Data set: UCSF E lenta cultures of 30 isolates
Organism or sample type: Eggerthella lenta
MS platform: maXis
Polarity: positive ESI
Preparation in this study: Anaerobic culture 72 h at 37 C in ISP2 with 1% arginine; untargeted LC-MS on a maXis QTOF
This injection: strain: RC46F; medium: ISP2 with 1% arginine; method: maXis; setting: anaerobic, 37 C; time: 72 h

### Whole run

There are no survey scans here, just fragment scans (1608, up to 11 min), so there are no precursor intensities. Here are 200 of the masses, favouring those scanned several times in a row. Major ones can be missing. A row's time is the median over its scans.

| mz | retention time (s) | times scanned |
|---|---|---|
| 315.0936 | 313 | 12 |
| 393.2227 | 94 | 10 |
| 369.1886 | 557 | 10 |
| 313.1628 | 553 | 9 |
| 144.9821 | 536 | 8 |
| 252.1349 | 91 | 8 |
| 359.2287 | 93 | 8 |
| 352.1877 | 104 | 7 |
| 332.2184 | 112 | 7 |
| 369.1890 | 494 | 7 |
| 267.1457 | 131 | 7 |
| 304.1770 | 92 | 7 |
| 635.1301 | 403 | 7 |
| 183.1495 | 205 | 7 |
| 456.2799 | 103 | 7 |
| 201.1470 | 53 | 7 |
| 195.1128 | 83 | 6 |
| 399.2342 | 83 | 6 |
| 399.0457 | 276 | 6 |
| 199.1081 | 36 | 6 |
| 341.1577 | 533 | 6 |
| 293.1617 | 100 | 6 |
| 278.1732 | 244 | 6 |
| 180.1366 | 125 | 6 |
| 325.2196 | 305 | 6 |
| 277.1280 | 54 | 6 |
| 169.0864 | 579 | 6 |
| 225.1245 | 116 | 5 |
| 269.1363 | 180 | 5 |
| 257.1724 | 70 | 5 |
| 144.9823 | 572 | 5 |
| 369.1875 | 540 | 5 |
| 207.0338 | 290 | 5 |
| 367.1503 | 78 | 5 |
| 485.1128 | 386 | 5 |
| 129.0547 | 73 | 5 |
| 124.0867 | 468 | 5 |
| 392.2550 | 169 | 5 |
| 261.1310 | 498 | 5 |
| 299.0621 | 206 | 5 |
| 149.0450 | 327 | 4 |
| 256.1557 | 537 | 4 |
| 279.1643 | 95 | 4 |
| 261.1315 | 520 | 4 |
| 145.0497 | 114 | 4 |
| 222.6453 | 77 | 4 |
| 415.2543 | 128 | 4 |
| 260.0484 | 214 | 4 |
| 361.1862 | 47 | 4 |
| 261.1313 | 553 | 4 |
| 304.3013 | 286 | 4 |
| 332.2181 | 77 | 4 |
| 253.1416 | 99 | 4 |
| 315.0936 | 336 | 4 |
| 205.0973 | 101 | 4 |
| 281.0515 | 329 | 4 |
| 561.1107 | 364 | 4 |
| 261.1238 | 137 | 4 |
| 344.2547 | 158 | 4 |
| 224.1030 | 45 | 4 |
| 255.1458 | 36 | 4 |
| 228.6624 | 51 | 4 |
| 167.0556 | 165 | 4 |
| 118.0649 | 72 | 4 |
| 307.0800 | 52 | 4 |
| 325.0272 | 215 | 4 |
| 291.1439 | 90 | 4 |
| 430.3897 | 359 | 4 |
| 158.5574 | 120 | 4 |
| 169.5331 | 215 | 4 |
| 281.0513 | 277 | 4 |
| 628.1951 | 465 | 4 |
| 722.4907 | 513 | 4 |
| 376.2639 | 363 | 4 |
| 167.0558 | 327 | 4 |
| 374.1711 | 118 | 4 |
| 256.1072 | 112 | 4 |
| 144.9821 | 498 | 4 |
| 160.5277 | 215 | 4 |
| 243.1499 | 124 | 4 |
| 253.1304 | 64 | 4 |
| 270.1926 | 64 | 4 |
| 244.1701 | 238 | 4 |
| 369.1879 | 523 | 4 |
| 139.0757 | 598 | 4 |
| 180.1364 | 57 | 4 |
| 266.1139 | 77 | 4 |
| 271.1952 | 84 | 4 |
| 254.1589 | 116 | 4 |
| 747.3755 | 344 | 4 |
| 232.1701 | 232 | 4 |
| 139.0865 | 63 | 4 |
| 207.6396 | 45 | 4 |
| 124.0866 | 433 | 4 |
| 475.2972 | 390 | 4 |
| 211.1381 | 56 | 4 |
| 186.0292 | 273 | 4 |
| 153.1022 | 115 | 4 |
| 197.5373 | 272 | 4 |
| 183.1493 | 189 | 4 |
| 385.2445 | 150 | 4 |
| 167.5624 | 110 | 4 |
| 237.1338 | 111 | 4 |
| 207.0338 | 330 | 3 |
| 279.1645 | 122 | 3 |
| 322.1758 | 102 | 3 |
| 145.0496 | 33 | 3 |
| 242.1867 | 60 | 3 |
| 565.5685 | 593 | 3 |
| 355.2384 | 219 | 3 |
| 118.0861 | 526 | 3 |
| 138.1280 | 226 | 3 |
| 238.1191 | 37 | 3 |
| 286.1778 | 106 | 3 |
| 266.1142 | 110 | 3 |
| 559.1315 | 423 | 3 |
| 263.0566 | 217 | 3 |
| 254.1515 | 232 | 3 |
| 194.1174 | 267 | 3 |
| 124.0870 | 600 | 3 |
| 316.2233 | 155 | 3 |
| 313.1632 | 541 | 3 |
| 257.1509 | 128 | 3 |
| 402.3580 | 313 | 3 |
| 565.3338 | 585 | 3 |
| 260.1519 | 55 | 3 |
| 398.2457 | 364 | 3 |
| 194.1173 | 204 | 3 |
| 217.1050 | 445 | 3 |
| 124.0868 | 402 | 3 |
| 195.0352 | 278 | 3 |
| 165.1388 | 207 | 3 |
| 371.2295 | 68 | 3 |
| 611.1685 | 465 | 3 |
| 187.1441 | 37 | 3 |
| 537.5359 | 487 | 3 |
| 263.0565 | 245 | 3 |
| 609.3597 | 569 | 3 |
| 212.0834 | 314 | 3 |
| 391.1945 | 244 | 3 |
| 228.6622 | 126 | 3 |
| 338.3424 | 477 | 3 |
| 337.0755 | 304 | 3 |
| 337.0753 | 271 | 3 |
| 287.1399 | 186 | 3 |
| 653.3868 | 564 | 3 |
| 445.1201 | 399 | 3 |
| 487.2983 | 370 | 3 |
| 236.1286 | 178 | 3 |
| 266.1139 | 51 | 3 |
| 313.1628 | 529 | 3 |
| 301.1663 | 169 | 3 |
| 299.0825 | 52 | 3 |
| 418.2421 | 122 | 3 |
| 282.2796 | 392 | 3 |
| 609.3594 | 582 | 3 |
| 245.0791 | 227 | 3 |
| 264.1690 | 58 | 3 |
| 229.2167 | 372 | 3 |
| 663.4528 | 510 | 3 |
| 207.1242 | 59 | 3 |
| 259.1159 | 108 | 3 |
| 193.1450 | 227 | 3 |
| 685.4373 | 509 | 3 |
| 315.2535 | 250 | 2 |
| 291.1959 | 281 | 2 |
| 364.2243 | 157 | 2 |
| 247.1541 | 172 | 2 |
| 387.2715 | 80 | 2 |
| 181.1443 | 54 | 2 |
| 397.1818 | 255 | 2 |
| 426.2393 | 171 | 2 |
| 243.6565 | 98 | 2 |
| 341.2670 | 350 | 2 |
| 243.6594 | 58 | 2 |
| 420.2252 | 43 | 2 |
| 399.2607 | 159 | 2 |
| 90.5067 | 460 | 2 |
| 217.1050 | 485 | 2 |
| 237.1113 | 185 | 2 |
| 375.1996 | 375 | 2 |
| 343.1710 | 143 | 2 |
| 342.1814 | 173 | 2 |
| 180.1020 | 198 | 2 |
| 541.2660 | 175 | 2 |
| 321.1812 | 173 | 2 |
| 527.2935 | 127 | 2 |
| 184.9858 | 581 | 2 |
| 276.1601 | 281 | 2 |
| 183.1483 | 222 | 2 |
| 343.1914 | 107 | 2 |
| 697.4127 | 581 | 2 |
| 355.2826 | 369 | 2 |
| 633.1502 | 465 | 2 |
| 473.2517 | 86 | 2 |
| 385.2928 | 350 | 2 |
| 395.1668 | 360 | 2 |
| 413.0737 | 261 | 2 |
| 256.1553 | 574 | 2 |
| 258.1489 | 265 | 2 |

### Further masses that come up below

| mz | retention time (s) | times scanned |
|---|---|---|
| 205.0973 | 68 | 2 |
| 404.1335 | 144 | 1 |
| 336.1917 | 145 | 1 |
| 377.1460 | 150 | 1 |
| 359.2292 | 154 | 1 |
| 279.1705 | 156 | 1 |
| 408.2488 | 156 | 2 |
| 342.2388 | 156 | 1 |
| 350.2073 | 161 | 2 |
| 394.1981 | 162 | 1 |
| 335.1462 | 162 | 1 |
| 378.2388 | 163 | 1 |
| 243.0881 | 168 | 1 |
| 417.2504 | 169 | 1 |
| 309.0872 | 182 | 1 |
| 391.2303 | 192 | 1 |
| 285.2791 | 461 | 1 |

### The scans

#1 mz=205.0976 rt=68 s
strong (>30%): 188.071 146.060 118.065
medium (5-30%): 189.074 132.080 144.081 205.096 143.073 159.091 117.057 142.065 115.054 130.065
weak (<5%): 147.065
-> Neutral formula C11H12N2O2 ([M+H]+); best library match Tryptophan, SMILES NC(Cc1c[nH]c2ccccc12)C(=O)O.
Peaks:
115.054 C9H7+ (C2H6N2O2 lost)
118.065 C8H8N+ (piece *c1c[nH]c2ccccc12)
130.065 C9H8N+ indolylmethyl (quinolinium)
132.080 C9H10N+ (piece *Cc1c[nH]c2ccccc12)
142.065 C10H8N+ (CH5NO2 lost)
144.081 C10H10N+ (CH3NO2 lost)
146.060 C9H8NO+ (C2H5NO lost)
159.091 C10H11N2+ tryptophan immonium
188.071 C11H10NO2+ (NH3 lost)
205.096 C11H13N2O2+ (precursor)

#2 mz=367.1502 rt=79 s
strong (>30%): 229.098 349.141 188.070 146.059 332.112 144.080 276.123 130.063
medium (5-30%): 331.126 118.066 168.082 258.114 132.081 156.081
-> Likely 1-beta-D-Glucopyranosyl-L-tryptophan, NC(Cc1cn(C2OC(CO)C(O)C(O)C2O)c2ccccc12)C(=O)O or a close isomer (C17H22N2O7, [M+H]+). (p = 0.82).
Peaks:
118.066 C8H8N+
132.081 C9H10N+
144.080 C10H10N+
156.081 C11H10N+
188.070 C11H10NO2+
229.098 C13H13N2O2+
258.114 C15H16NO3+
276.123 C15H18NO4+ (C2H5NO3 lost)
332.112 C17H18NO6+ (H2O + NH3 lost)
349.141 C17H21N2O6+ (H2O lost)

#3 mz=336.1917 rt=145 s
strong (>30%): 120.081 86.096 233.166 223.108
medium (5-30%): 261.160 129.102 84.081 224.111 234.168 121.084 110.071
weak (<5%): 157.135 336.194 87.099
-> Tentatively Leu-Phe-Gly, CC(C)CC(N)C(=O)NC(Cc1ccccc1)C(=O)NCC(=O)O or a related isomer (C17H25N3O4, [M+H]+). (p = 0.52).
Peaks:
84.081 C5H10N+
86.096 C5H12N+
110.071 C5H8N3+
120.081 C8H10N+
129.102 C6H13N2O+
223.108 C11H15N2O3+
233.166 C14H21N2O+
261.160 C15H21N2O2+ (C2H5NO2 lost)
336.194 C17H26N3O4+ (precursor)
Possible structures for C17H25N3O4 [M+H]+ (probability):
Leu-Phe-Gly, CC(C)CC(N)C(=O)NC(Cc1ccccc1)C(=O)NCC(=O)O: 38%
Ile-Phe-Gly, CCC(C)C(N)C(=O)NC(Cc1ccccc1)C(=O)NCC(=O)O: 7%
none of these: 55%

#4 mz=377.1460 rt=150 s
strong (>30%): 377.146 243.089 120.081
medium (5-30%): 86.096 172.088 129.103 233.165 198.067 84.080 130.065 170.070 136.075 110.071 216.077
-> Tentatively Riboflavin, Cc1cc2nc3c(=O)[nH]c(=O)nc-3n(CC(O)C(O)C(O)CO)c2cc1C (C17H20N4O6, [M+H]+). (p = 0.60).
Peaks:
84.080 C5H10N+
86.096 C5H12N+
110.071 C5H8N3+
120.081 C8H10N+
129.103 C6H13N2O+
130.065 C9H8N+
136.075 C8H10NO+
172.088 C10H10N3+
198.067 C11H8N3O+
216.077 C11H10N3O2+
233.165 C14H21N2O+
243.089 C12H11N4O2+
377.146 C17H21N4O6+ (precursor)
Possible structures for C17H20N4O6 [M+H]+ (probability):
Riboflavin, Cc1cc2nc3c(=O)[nH]c(=O)nc-3n(CC(O)C(O)C(O)CO)c2cc1C: 60%
Cc1cc2nc3[nH]c(=O)n(CC(O)C(O)C(O)CO)c(=O)c3nc2cc1C: 9%
Cc1cc2nc(-c3nnco3)c(=O)n(CC(O)C(O)C(O)CO)c2cc1C: 8%
Cc1cccc2c1nc1c(=O)n(C)c(=O)nc-1n2CC(O)C(O)C(O)CO: 6%
none of these: 17%

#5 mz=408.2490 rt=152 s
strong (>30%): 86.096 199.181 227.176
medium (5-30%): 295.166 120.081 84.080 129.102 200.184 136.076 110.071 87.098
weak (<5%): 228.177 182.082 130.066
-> Likely Leu-Leu-Tyr, CC(C)CC(N)C(=O)NC(CC(C)C)C(=O)NC(Cc1ccc(O)cc1)C(=O)O or a close isomer (C21H33N3O5, [M+H]+). (p = 0.89).
Peaks:
84.080 C5H10N+
86.096 C5H12N+
110.071 C5H8N3+
120.081 C8H10N+
129.102 C6H13N2O+
136.076 C8H10NO+
182.082 C9H12NO3+
199.181 C11H23N2O+
227.176 C12H23N2O2+
295.166 C15H23N2O4+
Possible structures for C21H33N3O5 [M+H]+ (probability):
Leu-Leu-Tyr, CC(C)CC(N)C(=O)NC(CC(C)C)C(=O)NC(Cc1ccc(O)cc1)C(=O)O: 7%
Leu-Ile-Tyr, CCC(C)C(NC(=O)C(N)CC(C)C)C(=O)NC(Cc1ccc(O)cc1)C(=O)O: 5%
Ile-Leu-Tyr, CCC(C)C(N)C(=O)NC(CC(C)C)C(=O)NC(Cc1ccc(O)cc1)C(=O)O: 3%
none of these: 85%

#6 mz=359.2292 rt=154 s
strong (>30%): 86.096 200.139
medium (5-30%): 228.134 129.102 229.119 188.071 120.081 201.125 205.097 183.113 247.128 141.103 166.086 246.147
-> Tentatively Leu-Asn-Ile, CCC(C)C(NC(=O)C(CC(N)=O)NC(=O)C(N)CC(C)C)C(=O)O or a related isomer (C16H30N4O5, [M+H]+). (p = 0.51).
Peaks:
86.096 C5H12N+
120.081 C8H10N+
129.102 C6H13N2O+
141.103 C7H13N2O+
166.086 C9H12NO2+
183.113 C9H15N2O2+
188.071 C11H10NO2+
200.139 C9H18N3O2+
228.134 C10H18N3O3+
229.119 C10H17N2O4+
247.128 C10H19N2O5+

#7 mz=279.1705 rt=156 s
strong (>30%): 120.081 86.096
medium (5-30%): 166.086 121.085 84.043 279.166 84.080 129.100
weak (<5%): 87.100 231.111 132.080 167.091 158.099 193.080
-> Tentatively H-Leu-Phe-OH, CC(C)CC(N)C(=O)NC(Cc1ccccc1)C(=O)O or a related isomer (C15H22N2O3, [M+H]+). (p = 0.69). Class: Carboxylic acids and derivatives. This scan alone may not settle the call.
Peaks:
84.080 C5H10N+
86.096 C5H12N+
120.081 C8H10N+
166.086 C9H12NO2+
Possible structures for C15H22N2O3 [M+H]+ (probability):
H-Leu-Phe-OH, CC(C)CC(N)C(=O)NC(Cc1ccccc1)C(=O)O: 47%
H-Ile-Phe, CCC(C)C(N)C(=O)NC(Cc1ccccc1)C(=O)O: 6%
none of these: 47%

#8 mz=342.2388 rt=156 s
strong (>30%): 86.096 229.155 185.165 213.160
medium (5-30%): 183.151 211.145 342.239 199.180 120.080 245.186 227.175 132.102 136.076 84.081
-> Tentatively diprotin A, CCC(C)C(N)C(=O)N1CCCC1C(=O)NC(C(=O)O)C(C)CC or a related isomer (C17H31N3O4, [M+H]+). (p = 0.60). Class: Carboxylic acids and derivatives.
Peaks:
84.081 C5H10N+
86.096 C5H12N+
120.080 C8H10N+
132.102 C6H14NO2+
136.076 C8H10NO+
185.165 C10H21N2O+
199.180 C11H23N2O+
211.145 C11H19N2O2+
213.160 C11H21N2O2+
227.175 C12H23N2O2+
229.155 C11H21N2O3+
245.186 C12H25N2O3+ (C5H7NO lost)
342.239 C17H32N3O4+ (precursor)
Possible structures for C17H31N3O4 [M+H]+ (probability):
diprotin A, CCC(C)C(N)C(=O)N1CCCC1C(=O)NC(C(=O)O)C(C)CC: 15%
none of these: 85%

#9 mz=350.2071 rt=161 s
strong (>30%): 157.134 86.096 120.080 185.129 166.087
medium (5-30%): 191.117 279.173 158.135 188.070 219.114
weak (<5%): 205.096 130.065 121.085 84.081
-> Tentatively Ala-Leu-Phe, CC(C)CC(NC(=O)C(C)N)C(=O)NC(Cc1ccccc1)C(=O)O or a related isomer (C18H27N3O4, [M+H]+). (p = 0.53). Class: Polypeptides.
Peaks:
86.096 C5H12N+
120.080 C8H10N+
157.134 C8H17N2O+
166.087 C9H12NO2+
185.129 C9H17N2O2+
188.070 C11H10NO2+
219.114 C12H15N2O2+
279.173 C18H21N3+•
Possible structures for C18H27N3O4 [M+H]+ (probability):
Ala-Leu-Phe, CC(C)CC(NC(=O)C(C)N)C(=O)NC(Cc1ccccc1)C(=O)O: 40%
Ala-Ile-Phe, CCC(C)C(NC(=O)C(C)N)C(=O)NC(Cc1ccccc1)C(=O)O: 4%
Ala-Phe-Leu, CC(C)CC(NC(=O)C(Cc1ccccc1)NC(=O)C(C)N)C(=O)O: 3%
none of these: 53%

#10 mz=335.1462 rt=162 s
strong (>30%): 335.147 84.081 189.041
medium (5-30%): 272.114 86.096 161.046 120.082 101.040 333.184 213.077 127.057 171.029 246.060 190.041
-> Tentatively Lipoyllysine, NC(CCCCNC(=O)CCCCC1CCSS1)C(=O)O (C14H26N2O3S2, [M+H]+). (p = 0.69).
Peaks:
84.081 C5H10N+
86.096 C5H12N+
161.046 C7H13S2+
171.029 C8H11S2+
189.041 C8H13OS2+
213.077 C11H17S2+
272.114 C13H22NOS2+ (CH5NO2 lost)
335.147 C14H27N2O3S2+ (precursor)
Possible structures for C14H26N2O3S2 [M+H]+ (probability):
Lipoyllysine, NC(CCCCNC(=O)CCCCC1CCSS1)C(=O)O: 69%
6-amino-2-[5-(dithiolan-3-yl)pentanoylamino]hexanoic acid, NCCCCC(NC(=O)CCCCC1CCSS1)C(=O)O: 4%
none of these: 27%

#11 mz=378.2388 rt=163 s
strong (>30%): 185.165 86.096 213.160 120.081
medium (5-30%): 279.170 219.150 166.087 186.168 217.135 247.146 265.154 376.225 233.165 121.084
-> Tentatively Val-Leu-Phe, CC(C)CC(NC(=O)C(N)C(C)C)C(=O)NC(Cc1ccccc1)C(=O)O or a related isomer (C20H31N3O4, [M+H]+). (p = 0.51).
Peaks:
86.096 C5H12N+
120.081 C8H10N+
166.087 C9H12NO2+
185.165 C10H21N2O+
213.160 C11H21N2O2+
217.135 C13H17N2O+
219.150 C13H19N2O+
233.165 C14H21N2O+
247.146 C14H19N2O2+
265.154 C14H21N2O3+
279.170 C15H23N2O3+ (C5H9NO lost)

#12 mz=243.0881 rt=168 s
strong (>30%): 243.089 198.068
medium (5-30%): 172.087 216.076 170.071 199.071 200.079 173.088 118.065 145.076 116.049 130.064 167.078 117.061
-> Formula C12H10N4O2, ion [M+H]+. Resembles lumichrome (c1(=O)[nH]c(=O)c2nc3cc(C)c(C)cc3nc2[nH]1) but not peak for peak; possibly an isomer.
Peaks:
118.065 C8H8N+
145.076 C9H9N2+ (C3H2N2O2 lost)
170.071 C10H8N3+ (C2H3NO2 lost)
172.087 C10H10N3+ (C2HNO2 lost)
198.068 C11H8N3O+ (CH3NO lost)
216.076 C11H10N3O2+ (HCN lost)
243.089 C12H11N4O2+ (precursor)

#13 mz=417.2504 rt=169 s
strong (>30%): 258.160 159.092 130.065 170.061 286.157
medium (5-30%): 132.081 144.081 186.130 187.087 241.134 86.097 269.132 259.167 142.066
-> Tentatively CCC(C)C(NC(=O)C(NC(=O)C(N)Cc1c[nH]c2ccccc12)C(C)C)C(=O)O or a related isomer (C22H32N4O4, [M+H]+). (p = 0.52).
Peaks:
86.097 C5H12N+
130.065 C9H8N+
132.081 C9H10N+
142.066 C10H8N+
144.081 C10H10N+
159.092 C10H11N2+
170.061 C11H8NO+
187.087 C11H11N2O+
241.134 C15H17N2O+
258.160 C15H20N3O+
259.167 C12H23N2O4+
Possible structures for C22H32N4O4 [M+H]+ (probability):
CCC(C)C(NC(=O)C(NC(=O)C(N)Cc1c[nH]c2ccccc12)C(C)C)C(=O)O: 37%
CC(C)CC(NC(=O)C(NC(=O)C(N)Cc1c[nH]c2ccccc12)C(C)C)C(=O)O: 17%
none of these: 46%

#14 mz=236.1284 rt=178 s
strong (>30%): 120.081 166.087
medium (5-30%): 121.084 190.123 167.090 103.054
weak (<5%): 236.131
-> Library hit: Phe-C4:0; C13H17NO3; [M+H]+; CCCC(=O)NC(Cc1ccccc1)C(=O)O.
Peaks:
103.054 C8H7+
120.081 C8H10N+ phenylalanine immonium
166.087 C9H12NO2+ (piece *NC(Cc1ccccc1)C(=O)O)
190.123 C12H16NO+ (CH2O2 lost)
236.131 C13H18NO3+ (precursor)

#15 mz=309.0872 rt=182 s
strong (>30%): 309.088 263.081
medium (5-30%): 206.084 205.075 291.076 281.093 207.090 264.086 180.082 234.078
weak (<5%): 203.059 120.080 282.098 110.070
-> Tentatively Flazin, O=C(O)c1cc2c([nH]c3ccccc32)c(-c2ccc(CO)o2)n1 (C17H12N2O4, [M+H]+). (p = 0.51).
Peaks:
205.075 C14H9N2+
206.084 C14H10N2+•
263.081 C16H11N2O2+ (CH2O2 lost)
281.093 C16H13N2O3+ (CO lost)
291.076 C17H11N2O3+ (H2O lost)
309.088 C17H13N2O4+ (precursor)
Possible structures for C17H12N2O4 [M+H]+ (probability):
Flazin, O=C(O)c1cc2c([nH]c3ccccc32)c(-c2ccc(CO)o2)n1: 51%
O=C1c2ncccc2-c2[nH]c(=O)c3cc(CO)c(CO)cc3c21: 3%
none of these: 46%

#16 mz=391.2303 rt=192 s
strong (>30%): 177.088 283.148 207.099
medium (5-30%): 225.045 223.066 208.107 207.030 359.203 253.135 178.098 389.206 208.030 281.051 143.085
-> [M+H]+ of C15H30N6O6, probably Hexa(methoxymethyl)melamine, COCN(COC)c1nc(N(COC)COC)nc(N(COC)COC)n1. (p = 0.79).
Peaks:
178.098 C9H12N3O+
359.203 C14H27N6O5+ (CH4O lost)
Possible structures for C15H30N6O6 [M+H]+ (probability):
Hexa(methoxymethyl)melamine, COCN(COC)c1nc(N(COC)COC)nc(N(COC)COC)n1: 79%
COCN(Cc1nc(N(COC)COC)nc(N(COC)COC)n1)OC: 4%
none of these: 17%

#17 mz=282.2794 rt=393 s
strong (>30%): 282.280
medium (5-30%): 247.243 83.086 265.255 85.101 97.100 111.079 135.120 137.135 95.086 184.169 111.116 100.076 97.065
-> Likely the lipid FA 18:1 amide (C18H35NO, [M+H]+).

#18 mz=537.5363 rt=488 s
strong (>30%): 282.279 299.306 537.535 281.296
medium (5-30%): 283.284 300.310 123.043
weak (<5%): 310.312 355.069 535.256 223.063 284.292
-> Tentatively N-[2-(hexadecanoylamino)ethyl]hexadecanamide, CCCCCCCCCCCCCCCC(=O)NCCNC(=O)CCCCCCCCCCCCCCC or a related isomer (C34H68N2O2, [M+H]+). (p = 0.66). Class: Fatty Acyls.
Peaks:
123.043 C7H7O2+
281.296 C18H37N2+
282.279 C18H36NO+
299.306 C18H39N2O+
537.535 C34H69N2O2+ (precursor)

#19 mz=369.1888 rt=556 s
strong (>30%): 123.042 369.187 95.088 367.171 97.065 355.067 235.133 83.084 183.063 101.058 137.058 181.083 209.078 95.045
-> Likely 3-Hydroxytetradecane-1,3,4-tricarboxylate, CCCCCCCCCCC(C(=O)O)C(O)(CCC(=O)O)C(=O)O or a close isomer (C17H30O7, [M+Na]+).

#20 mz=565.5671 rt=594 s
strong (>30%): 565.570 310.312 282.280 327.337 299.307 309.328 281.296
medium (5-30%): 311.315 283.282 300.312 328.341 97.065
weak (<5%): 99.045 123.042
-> Likely N-[2-(hexadecanoylamino)ethyl]octadecanamide, CCCCCCCCCCCCCCCCCC(=O)NCCNC(=O)CCCCCCCCCCCCCCC or a close isomer (C36H72N2O2, [M+H]+). (p = 0.72).
Peaks:
97.065 C6H9O+
99.045 C5H7O2+
281.296 C18H37N2+
282.280 C18H36NO+
299.307 C18H39N2O+
309.328 C20H41N2+
310.312 C20H40NO+
327.337 C20H43N2O+
565.570 C36H73N2O2+ (precursor)

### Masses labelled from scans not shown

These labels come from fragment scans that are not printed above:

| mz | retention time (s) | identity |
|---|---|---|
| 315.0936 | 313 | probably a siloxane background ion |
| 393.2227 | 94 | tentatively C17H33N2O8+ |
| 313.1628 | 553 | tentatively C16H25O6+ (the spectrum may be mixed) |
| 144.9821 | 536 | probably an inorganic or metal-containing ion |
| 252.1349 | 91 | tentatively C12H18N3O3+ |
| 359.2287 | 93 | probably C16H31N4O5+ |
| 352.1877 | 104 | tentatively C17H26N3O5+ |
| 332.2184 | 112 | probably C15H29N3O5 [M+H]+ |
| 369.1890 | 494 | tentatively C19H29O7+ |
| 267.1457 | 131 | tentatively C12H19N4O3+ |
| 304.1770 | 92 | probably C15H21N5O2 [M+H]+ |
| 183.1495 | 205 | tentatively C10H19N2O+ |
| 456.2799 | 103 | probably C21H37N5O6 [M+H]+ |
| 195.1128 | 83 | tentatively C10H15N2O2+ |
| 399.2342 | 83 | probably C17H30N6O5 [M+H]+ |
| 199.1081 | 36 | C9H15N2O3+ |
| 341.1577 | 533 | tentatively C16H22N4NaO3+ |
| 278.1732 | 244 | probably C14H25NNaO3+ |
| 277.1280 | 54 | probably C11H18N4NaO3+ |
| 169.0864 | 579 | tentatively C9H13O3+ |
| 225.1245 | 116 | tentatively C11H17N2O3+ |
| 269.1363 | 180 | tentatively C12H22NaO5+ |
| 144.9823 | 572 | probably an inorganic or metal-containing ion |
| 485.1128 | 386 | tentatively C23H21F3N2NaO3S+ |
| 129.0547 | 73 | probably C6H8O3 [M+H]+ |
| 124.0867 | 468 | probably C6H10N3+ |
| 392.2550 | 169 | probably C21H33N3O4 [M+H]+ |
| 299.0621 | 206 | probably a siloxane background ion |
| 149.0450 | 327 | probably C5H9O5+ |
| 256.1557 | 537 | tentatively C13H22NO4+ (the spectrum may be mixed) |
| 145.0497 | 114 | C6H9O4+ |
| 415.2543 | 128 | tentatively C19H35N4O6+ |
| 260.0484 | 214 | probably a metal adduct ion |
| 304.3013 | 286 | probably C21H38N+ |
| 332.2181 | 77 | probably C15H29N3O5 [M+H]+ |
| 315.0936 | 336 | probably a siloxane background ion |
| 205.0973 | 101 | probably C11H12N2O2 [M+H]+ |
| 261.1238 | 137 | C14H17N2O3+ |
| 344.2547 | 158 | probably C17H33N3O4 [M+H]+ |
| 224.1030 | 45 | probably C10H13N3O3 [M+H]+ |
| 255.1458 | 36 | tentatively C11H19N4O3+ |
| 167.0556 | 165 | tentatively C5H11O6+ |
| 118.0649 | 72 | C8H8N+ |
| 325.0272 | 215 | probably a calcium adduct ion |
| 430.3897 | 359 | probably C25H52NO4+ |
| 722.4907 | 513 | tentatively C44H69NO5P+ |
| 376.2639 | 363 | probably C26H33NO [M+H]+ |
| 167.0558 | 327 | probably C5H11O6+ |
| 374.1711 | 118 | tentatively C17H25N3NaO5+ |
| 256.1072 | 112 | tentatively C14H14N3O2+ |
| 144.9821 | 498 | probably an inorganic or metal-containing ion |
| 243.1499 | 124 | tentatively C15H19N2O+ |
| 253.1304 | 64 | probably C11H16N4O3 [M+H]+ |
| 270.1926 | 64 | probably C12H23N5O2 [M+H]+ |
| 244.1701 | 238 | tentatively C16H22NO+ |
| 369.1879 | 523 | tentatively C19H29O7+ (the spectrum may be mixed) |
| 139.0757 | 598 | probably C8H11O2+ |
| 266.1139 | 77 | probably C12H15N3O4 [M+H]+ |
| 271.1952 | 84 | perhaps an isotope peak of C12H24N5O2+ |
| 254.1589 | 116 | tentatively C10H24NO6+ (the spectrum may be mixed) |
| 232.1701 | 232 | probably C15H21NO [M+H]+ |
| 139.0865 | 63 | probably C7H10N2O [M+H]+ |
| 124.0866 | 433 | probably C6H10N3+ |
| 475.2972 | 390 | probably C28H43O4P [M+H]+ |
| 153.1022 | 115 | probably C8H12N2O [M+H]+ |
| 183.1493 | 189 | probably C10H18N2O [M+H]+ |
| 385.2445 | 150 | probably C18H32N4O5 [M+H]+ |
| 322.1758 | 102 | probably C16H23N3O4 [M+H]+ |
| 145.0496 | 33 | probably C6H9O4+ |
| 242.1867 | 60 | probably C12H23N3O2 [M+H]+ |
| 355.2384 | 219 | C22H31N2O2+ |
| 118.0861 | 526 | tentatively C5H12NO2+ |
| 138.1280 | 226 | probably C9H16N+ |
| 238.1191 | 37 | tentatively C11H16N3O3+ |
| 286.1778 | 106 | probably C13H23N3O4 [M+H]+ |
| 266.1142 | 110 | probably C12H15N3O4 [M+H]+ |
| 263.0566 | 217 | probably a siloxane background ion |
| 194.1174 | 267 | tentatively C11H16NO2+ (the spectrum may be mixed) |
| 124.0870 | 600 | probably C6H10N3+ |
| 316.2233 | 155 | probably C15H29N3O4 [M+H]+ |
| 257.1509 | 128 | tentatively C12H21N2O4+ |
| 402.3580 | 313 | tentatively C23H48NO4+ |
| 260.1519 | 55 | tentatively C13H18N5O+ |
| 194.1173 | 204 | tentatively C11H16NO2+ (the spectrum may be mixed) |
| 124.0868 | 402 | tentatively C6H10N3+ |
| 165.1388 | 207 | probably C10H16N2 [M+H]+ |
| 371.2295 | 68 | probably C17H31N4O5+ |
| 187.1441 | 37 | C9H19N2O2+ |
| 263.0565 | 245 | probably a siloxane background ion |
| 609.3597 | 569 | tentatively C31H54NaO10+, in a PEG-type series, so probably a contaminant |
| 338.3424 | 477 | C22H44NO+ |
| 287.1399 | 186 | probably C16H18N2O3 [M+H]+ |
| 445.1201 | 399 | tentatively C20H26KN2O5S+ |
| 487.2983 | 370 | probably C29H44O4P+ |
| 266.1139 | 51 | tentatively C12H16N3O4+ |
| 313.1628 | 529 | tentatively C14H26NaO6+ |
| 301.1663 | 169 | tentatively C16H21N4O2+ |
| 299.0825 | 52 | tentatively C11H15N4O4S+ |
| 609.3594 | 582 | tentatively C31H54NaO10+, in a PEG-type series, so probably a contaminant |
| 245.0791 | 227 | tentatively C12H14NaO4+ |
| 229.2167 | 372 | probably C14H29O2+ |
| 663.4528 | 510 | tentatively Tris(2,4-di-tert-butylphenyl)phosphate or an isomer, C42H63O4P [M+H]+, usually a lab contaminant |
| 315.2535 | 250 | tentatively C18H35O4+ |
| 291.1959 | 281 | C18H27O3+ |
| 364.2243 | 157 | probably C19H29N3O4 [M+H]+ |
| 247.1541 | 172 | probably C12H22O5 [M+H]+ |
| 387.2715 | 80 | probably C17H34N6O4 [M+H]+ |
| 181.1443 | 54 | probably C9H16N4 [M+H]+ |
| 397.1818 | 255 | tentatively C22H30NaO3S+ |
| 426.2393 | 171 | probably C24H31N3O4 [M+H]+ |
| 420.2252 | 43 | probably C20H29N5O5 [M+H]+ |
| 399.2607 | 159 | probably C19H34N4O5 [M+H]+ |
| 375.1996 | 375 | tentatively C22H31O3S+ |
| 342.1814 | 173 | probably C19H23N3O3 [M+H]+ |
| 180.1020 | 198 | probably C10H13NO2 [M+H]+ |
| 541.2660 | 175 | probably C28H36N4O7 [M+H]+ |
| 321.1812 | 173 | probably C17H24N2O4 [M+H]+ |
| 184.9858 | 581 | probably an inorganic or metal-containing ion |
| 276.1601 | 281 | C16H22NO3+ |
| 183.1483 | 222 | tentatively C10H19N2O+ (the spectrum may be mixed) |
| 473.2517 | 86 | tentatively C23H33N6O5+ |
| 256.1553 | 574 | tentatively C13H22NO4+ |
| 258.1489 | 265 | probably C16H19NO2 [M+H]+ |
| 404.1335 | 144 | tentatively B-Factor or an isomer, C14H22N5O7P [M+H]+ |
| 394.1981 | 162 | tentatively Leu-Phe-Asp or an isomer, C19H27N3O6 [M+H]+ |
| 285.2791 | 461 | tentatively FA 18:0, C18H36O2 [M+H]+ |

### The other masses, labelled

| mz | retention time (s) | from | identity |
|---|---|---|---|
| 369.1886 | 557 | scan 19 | likely 3-Hydroxytetradecane-1,3,4-tricarboxylate or an isomer, C17H30O7 [M+Na]+ |
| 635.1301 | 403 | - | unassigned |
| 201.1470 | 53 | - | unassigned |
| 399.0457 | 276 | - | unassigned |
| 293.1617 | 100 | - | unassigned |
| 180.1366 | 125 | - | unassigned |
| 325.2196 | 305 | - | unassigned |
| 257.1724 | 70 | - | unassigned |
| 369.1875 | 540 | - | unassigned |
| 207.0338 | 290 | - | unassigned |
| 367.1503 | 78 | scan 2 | likely 1-beta-D-Glucopyranosyl-L-tryptophan or an isomer, C17H22N2O7 [M+H]+ |
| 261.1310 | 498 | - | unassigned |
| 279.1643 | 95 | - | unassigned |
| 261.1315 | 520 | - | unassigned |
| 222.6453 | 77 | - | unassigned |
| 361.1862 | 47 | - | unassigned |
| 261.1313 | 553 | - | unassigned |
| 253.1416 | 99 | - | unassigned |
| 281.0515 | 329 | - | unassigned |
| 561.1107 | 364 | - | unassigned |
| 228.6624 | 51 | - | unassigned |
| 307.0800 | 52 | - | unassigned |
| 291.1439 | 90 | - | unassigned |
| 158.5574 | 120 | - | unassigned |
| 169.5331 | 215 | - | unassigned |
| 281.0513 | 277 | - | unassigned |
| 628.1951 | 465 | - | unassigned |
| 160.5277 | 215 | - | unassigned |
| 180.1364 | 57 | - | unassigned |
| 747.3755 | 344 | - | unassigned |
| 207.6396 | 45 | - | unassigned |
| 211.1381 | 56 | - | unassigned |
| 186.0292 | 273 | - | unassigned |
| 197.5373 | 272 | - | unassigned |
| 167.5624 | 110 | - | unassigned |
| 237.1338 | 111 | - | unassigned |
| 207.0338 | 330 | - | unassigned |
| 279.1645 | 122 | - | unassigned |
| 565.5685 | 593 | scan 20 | likely N-[2-(hexadecanoylamino)ethyl]octadecanamide or an isomer, C36H72N2O2 [M+H]+, usually a lab contaminant |
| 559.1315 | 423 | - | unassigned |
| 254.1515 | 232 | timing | probably [M+Na]+ of the molecule that gives 232.1701 (C15H21NO) |
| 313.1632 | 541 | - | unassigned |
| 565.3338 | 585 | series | likely a PEG-type polymer or detergent, in a series 44.026 Da apart in neutral mass |
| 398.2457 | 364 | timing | probably [M+Na]+ of the molecule that gives 376.2639 (C26H33NO) |
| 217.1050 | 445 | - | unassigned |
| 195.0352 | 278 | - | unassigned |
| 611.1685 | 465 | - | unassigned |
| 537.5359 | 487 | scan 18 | tentatively N-[2-(hexadecanoylamino)ethyl]hexadecanamide or an isomer, C34H68N2O2 [M+H]+, usually a lab contaminant |
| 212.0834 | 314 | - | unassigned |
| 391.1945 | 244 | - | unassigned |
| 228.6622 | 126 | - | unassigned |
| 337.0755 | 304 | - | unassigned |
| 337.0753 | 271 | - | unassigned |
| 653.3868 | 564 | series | likely a PEG-type polymer or detergent, in a series 44.026 Da apart in neutral mass |
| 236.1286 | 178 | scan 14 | putatively Phe-C4:0, C13H17NO3 [M+H]+ |
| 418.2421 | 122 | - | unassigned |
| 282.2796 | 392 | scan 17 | likely FA 18:1 amide, C18H35NO [M+H]+, usually a lab contaminant |
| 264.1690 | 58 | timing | probably [M+Na]+ of the molecule that gives 242.1867 (C12H23N3O2) |
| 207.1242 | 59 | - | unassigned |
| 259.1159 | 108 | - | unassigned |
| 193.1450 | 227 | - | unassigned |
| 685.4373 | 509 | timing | probably [M+Na]+ of the molecule that gives 663.4528 (tentatively Tris(2,4-di-tert-butylphenyl)phosphate or an isomer), usually a lab contaminant |
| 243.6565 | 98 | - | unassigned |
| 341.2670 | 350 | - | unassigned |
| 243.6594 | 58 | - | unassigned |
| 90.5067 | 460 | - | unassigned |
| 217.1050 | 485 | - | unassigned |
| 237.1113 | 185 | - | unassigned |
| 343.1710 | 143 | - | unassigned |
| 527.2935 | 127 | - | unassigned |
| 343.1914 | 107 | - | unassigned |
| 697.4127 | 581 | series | likely a PEG-type polymer or detergent, in a series 44.026 Da apart in neutral mass |
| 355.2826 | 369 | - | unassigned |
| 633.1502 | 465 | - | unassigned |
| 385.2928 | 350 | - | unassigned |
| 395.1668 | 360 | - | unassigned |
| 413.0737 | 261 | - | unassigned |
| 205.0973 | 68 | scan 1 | putatively Tryptophan, C11H12N2O2 [M+H]+ |
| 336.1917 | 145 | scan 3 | tentatively Leu-Phe-Gly or an isomer, C17H25N3O4 [M+H]+ |
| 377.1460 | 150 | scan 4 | tentatively Riboflavin, C17H20N4O6 [M+H]+ |
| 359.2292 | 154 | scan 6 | tentatively Leu-Asn-Ile or an isomer, C16H30N4O5 [M+H]+ |
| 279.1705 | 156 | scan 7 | tentatively H-Leu-Phe-OH or an isomer, C15H22N2O3 [M+H]+ |
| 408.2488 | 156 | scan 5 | likely Leu-Leu-Tyr or an isomer, C21H33N3O5 [M+H]+ |
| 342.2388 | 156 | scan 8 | tentatively diprotin A or an isomer, C17H31N3O4 [M+H]+ |
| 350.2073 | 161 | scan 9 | tentatively Ala-Leu-Phe or an isomer, C18H27N3O4 [M+H]+ |
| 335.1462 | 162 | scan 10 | tentatively Lipoyllysine, C14H26N2O3S2 [M+H]+ |
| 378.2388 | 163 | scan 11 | tentatively Val-Leu-Phe or an isomer, C20H31N3O4 [M+H]+ |
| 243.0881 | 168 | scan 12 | tentatively lumichrome or an isomer, C12H10N4O2 [M+H]+ |
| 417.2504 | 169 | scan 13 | tentatively CCC(C)C(NC(=O)C(NC(=O)C(N)Cc1c[nH]c2ccccc12)C(C)C)C(=O)O or an isomer, C22H32N4O4 [M+H]+ |
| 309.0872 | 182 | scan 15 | tentatively Flazin, C17H12N2O4 [M+H]+ |
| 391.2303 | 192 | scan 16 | likely Hexa(methoxymethyl)melamine, C15H30N6O6 [M+H]+, usually a lab contaminant |

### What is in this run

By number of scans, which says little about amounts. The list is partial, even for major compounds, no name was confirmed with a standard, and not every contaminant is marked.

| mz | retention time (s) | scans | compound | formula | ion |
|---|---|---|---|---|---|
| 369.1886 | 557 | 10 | likely 3-Hydroxytetradecane-1,3,4-tricarboxylate or an isomer | C17H30O7 | [M+Na]+ |
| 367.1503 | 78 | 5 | likely 1-beta-D-Glucopyranosyl-L-tryptophan or an isomer | C17H22N2O7 | [M+H]+ |
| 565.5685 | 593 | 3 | likely N-[2-(hexadecanoylamino)ethyl]octadecanamide or an isomer, usually a lab contaminant | C36H72N2O2 | [M+H]+ |
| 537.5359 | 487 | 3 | tentatively N-[2-(hexadecanoylamino)ethyl]hexadecanamide or an isomer, usually a lab contaminant | C34H68N2O2 | [M+H]+ |
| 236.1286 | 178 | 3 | putatively Phe-C4:0 | C13H17NO3 | [M+H]+ |
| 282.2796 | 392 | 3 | likely FA 18:1 amide, usually a lab contaminant | C18H35NO | [M+H]+ |
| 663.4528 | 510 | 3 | tentatively Tris(2,4-di-tert-butylphenyl)phosphate or an isomer, usually a lab contaminant | C42H63O4P | [M+H]+ |
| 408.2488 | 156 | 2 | likely Leu-Leu-Tyr or an isomer | C21H33N3O5 | [M+H]+ |
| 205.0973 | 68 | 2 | putatively Tryptophan | C11H12N2O2 | [M+H]+ |
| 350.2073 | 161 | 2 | tentatively Ala-Leu-Phe or an isomer | C18H27N3O4 | [M+H]+ |
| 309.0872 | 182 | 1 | tentatively Flazin | C17H12N2O4 | [M+H]+ |
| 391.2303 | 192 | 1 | likely Hexa(methoxymethyl)melamine, usually a lab contaminant | C15H30N6O6 | [M+H]+ |
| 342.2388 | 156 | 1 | tentatively diprotin A or an isomer | C17H31N3O4 | [M+H]+ |
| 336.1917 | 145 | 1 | tentatively Leu-Phe-Gly or an isomer | C17H25N3O4 | [M+H]+ |
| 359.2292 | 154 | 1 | tentatively Leu-Asn-Ile or an isomer | C16H30N4O5 | [M+H]+ |
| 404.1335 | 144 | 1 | tentatively B-Factor or an isomer | C14H22N5O7P | [M+H]+ |
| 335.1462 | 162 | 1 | tentatively Lipoyllysine | C14H26N2O3S2 | [M+H]+ |
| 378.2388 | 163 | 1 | tentatively Val-Leu-Phe or an isomer | C20H31N3O4 | [M+H]+ |
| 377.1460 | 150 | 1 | tentatively Riboflavin | C17H20N4O6 | [M+H]+ |
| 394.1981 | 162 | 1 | tentatively Leu-Phe-Asp or an isomer | C19H27N3O6 | [M+H]+ |
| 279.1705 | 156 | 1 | tentatively H-Leu-Phe-OH or an isomer | C15H22N2O3 | [M+H]+ |
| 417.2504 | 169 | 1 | tentatively CCC(C)C(NC(=O)C(NC(=O)C(N)Cc1c[nH]c2ccccc12)C(C)C)C(=O)O or an isomer | C22H32N4O4 | [M+H]+ |
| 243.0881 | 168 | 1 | tentatively lumichrome or an isomer | C12H10N4O2 | [M+H]+ |
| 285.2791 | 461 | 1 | tentatively FA 18:0 | C18H36O2 | [M+H]+ |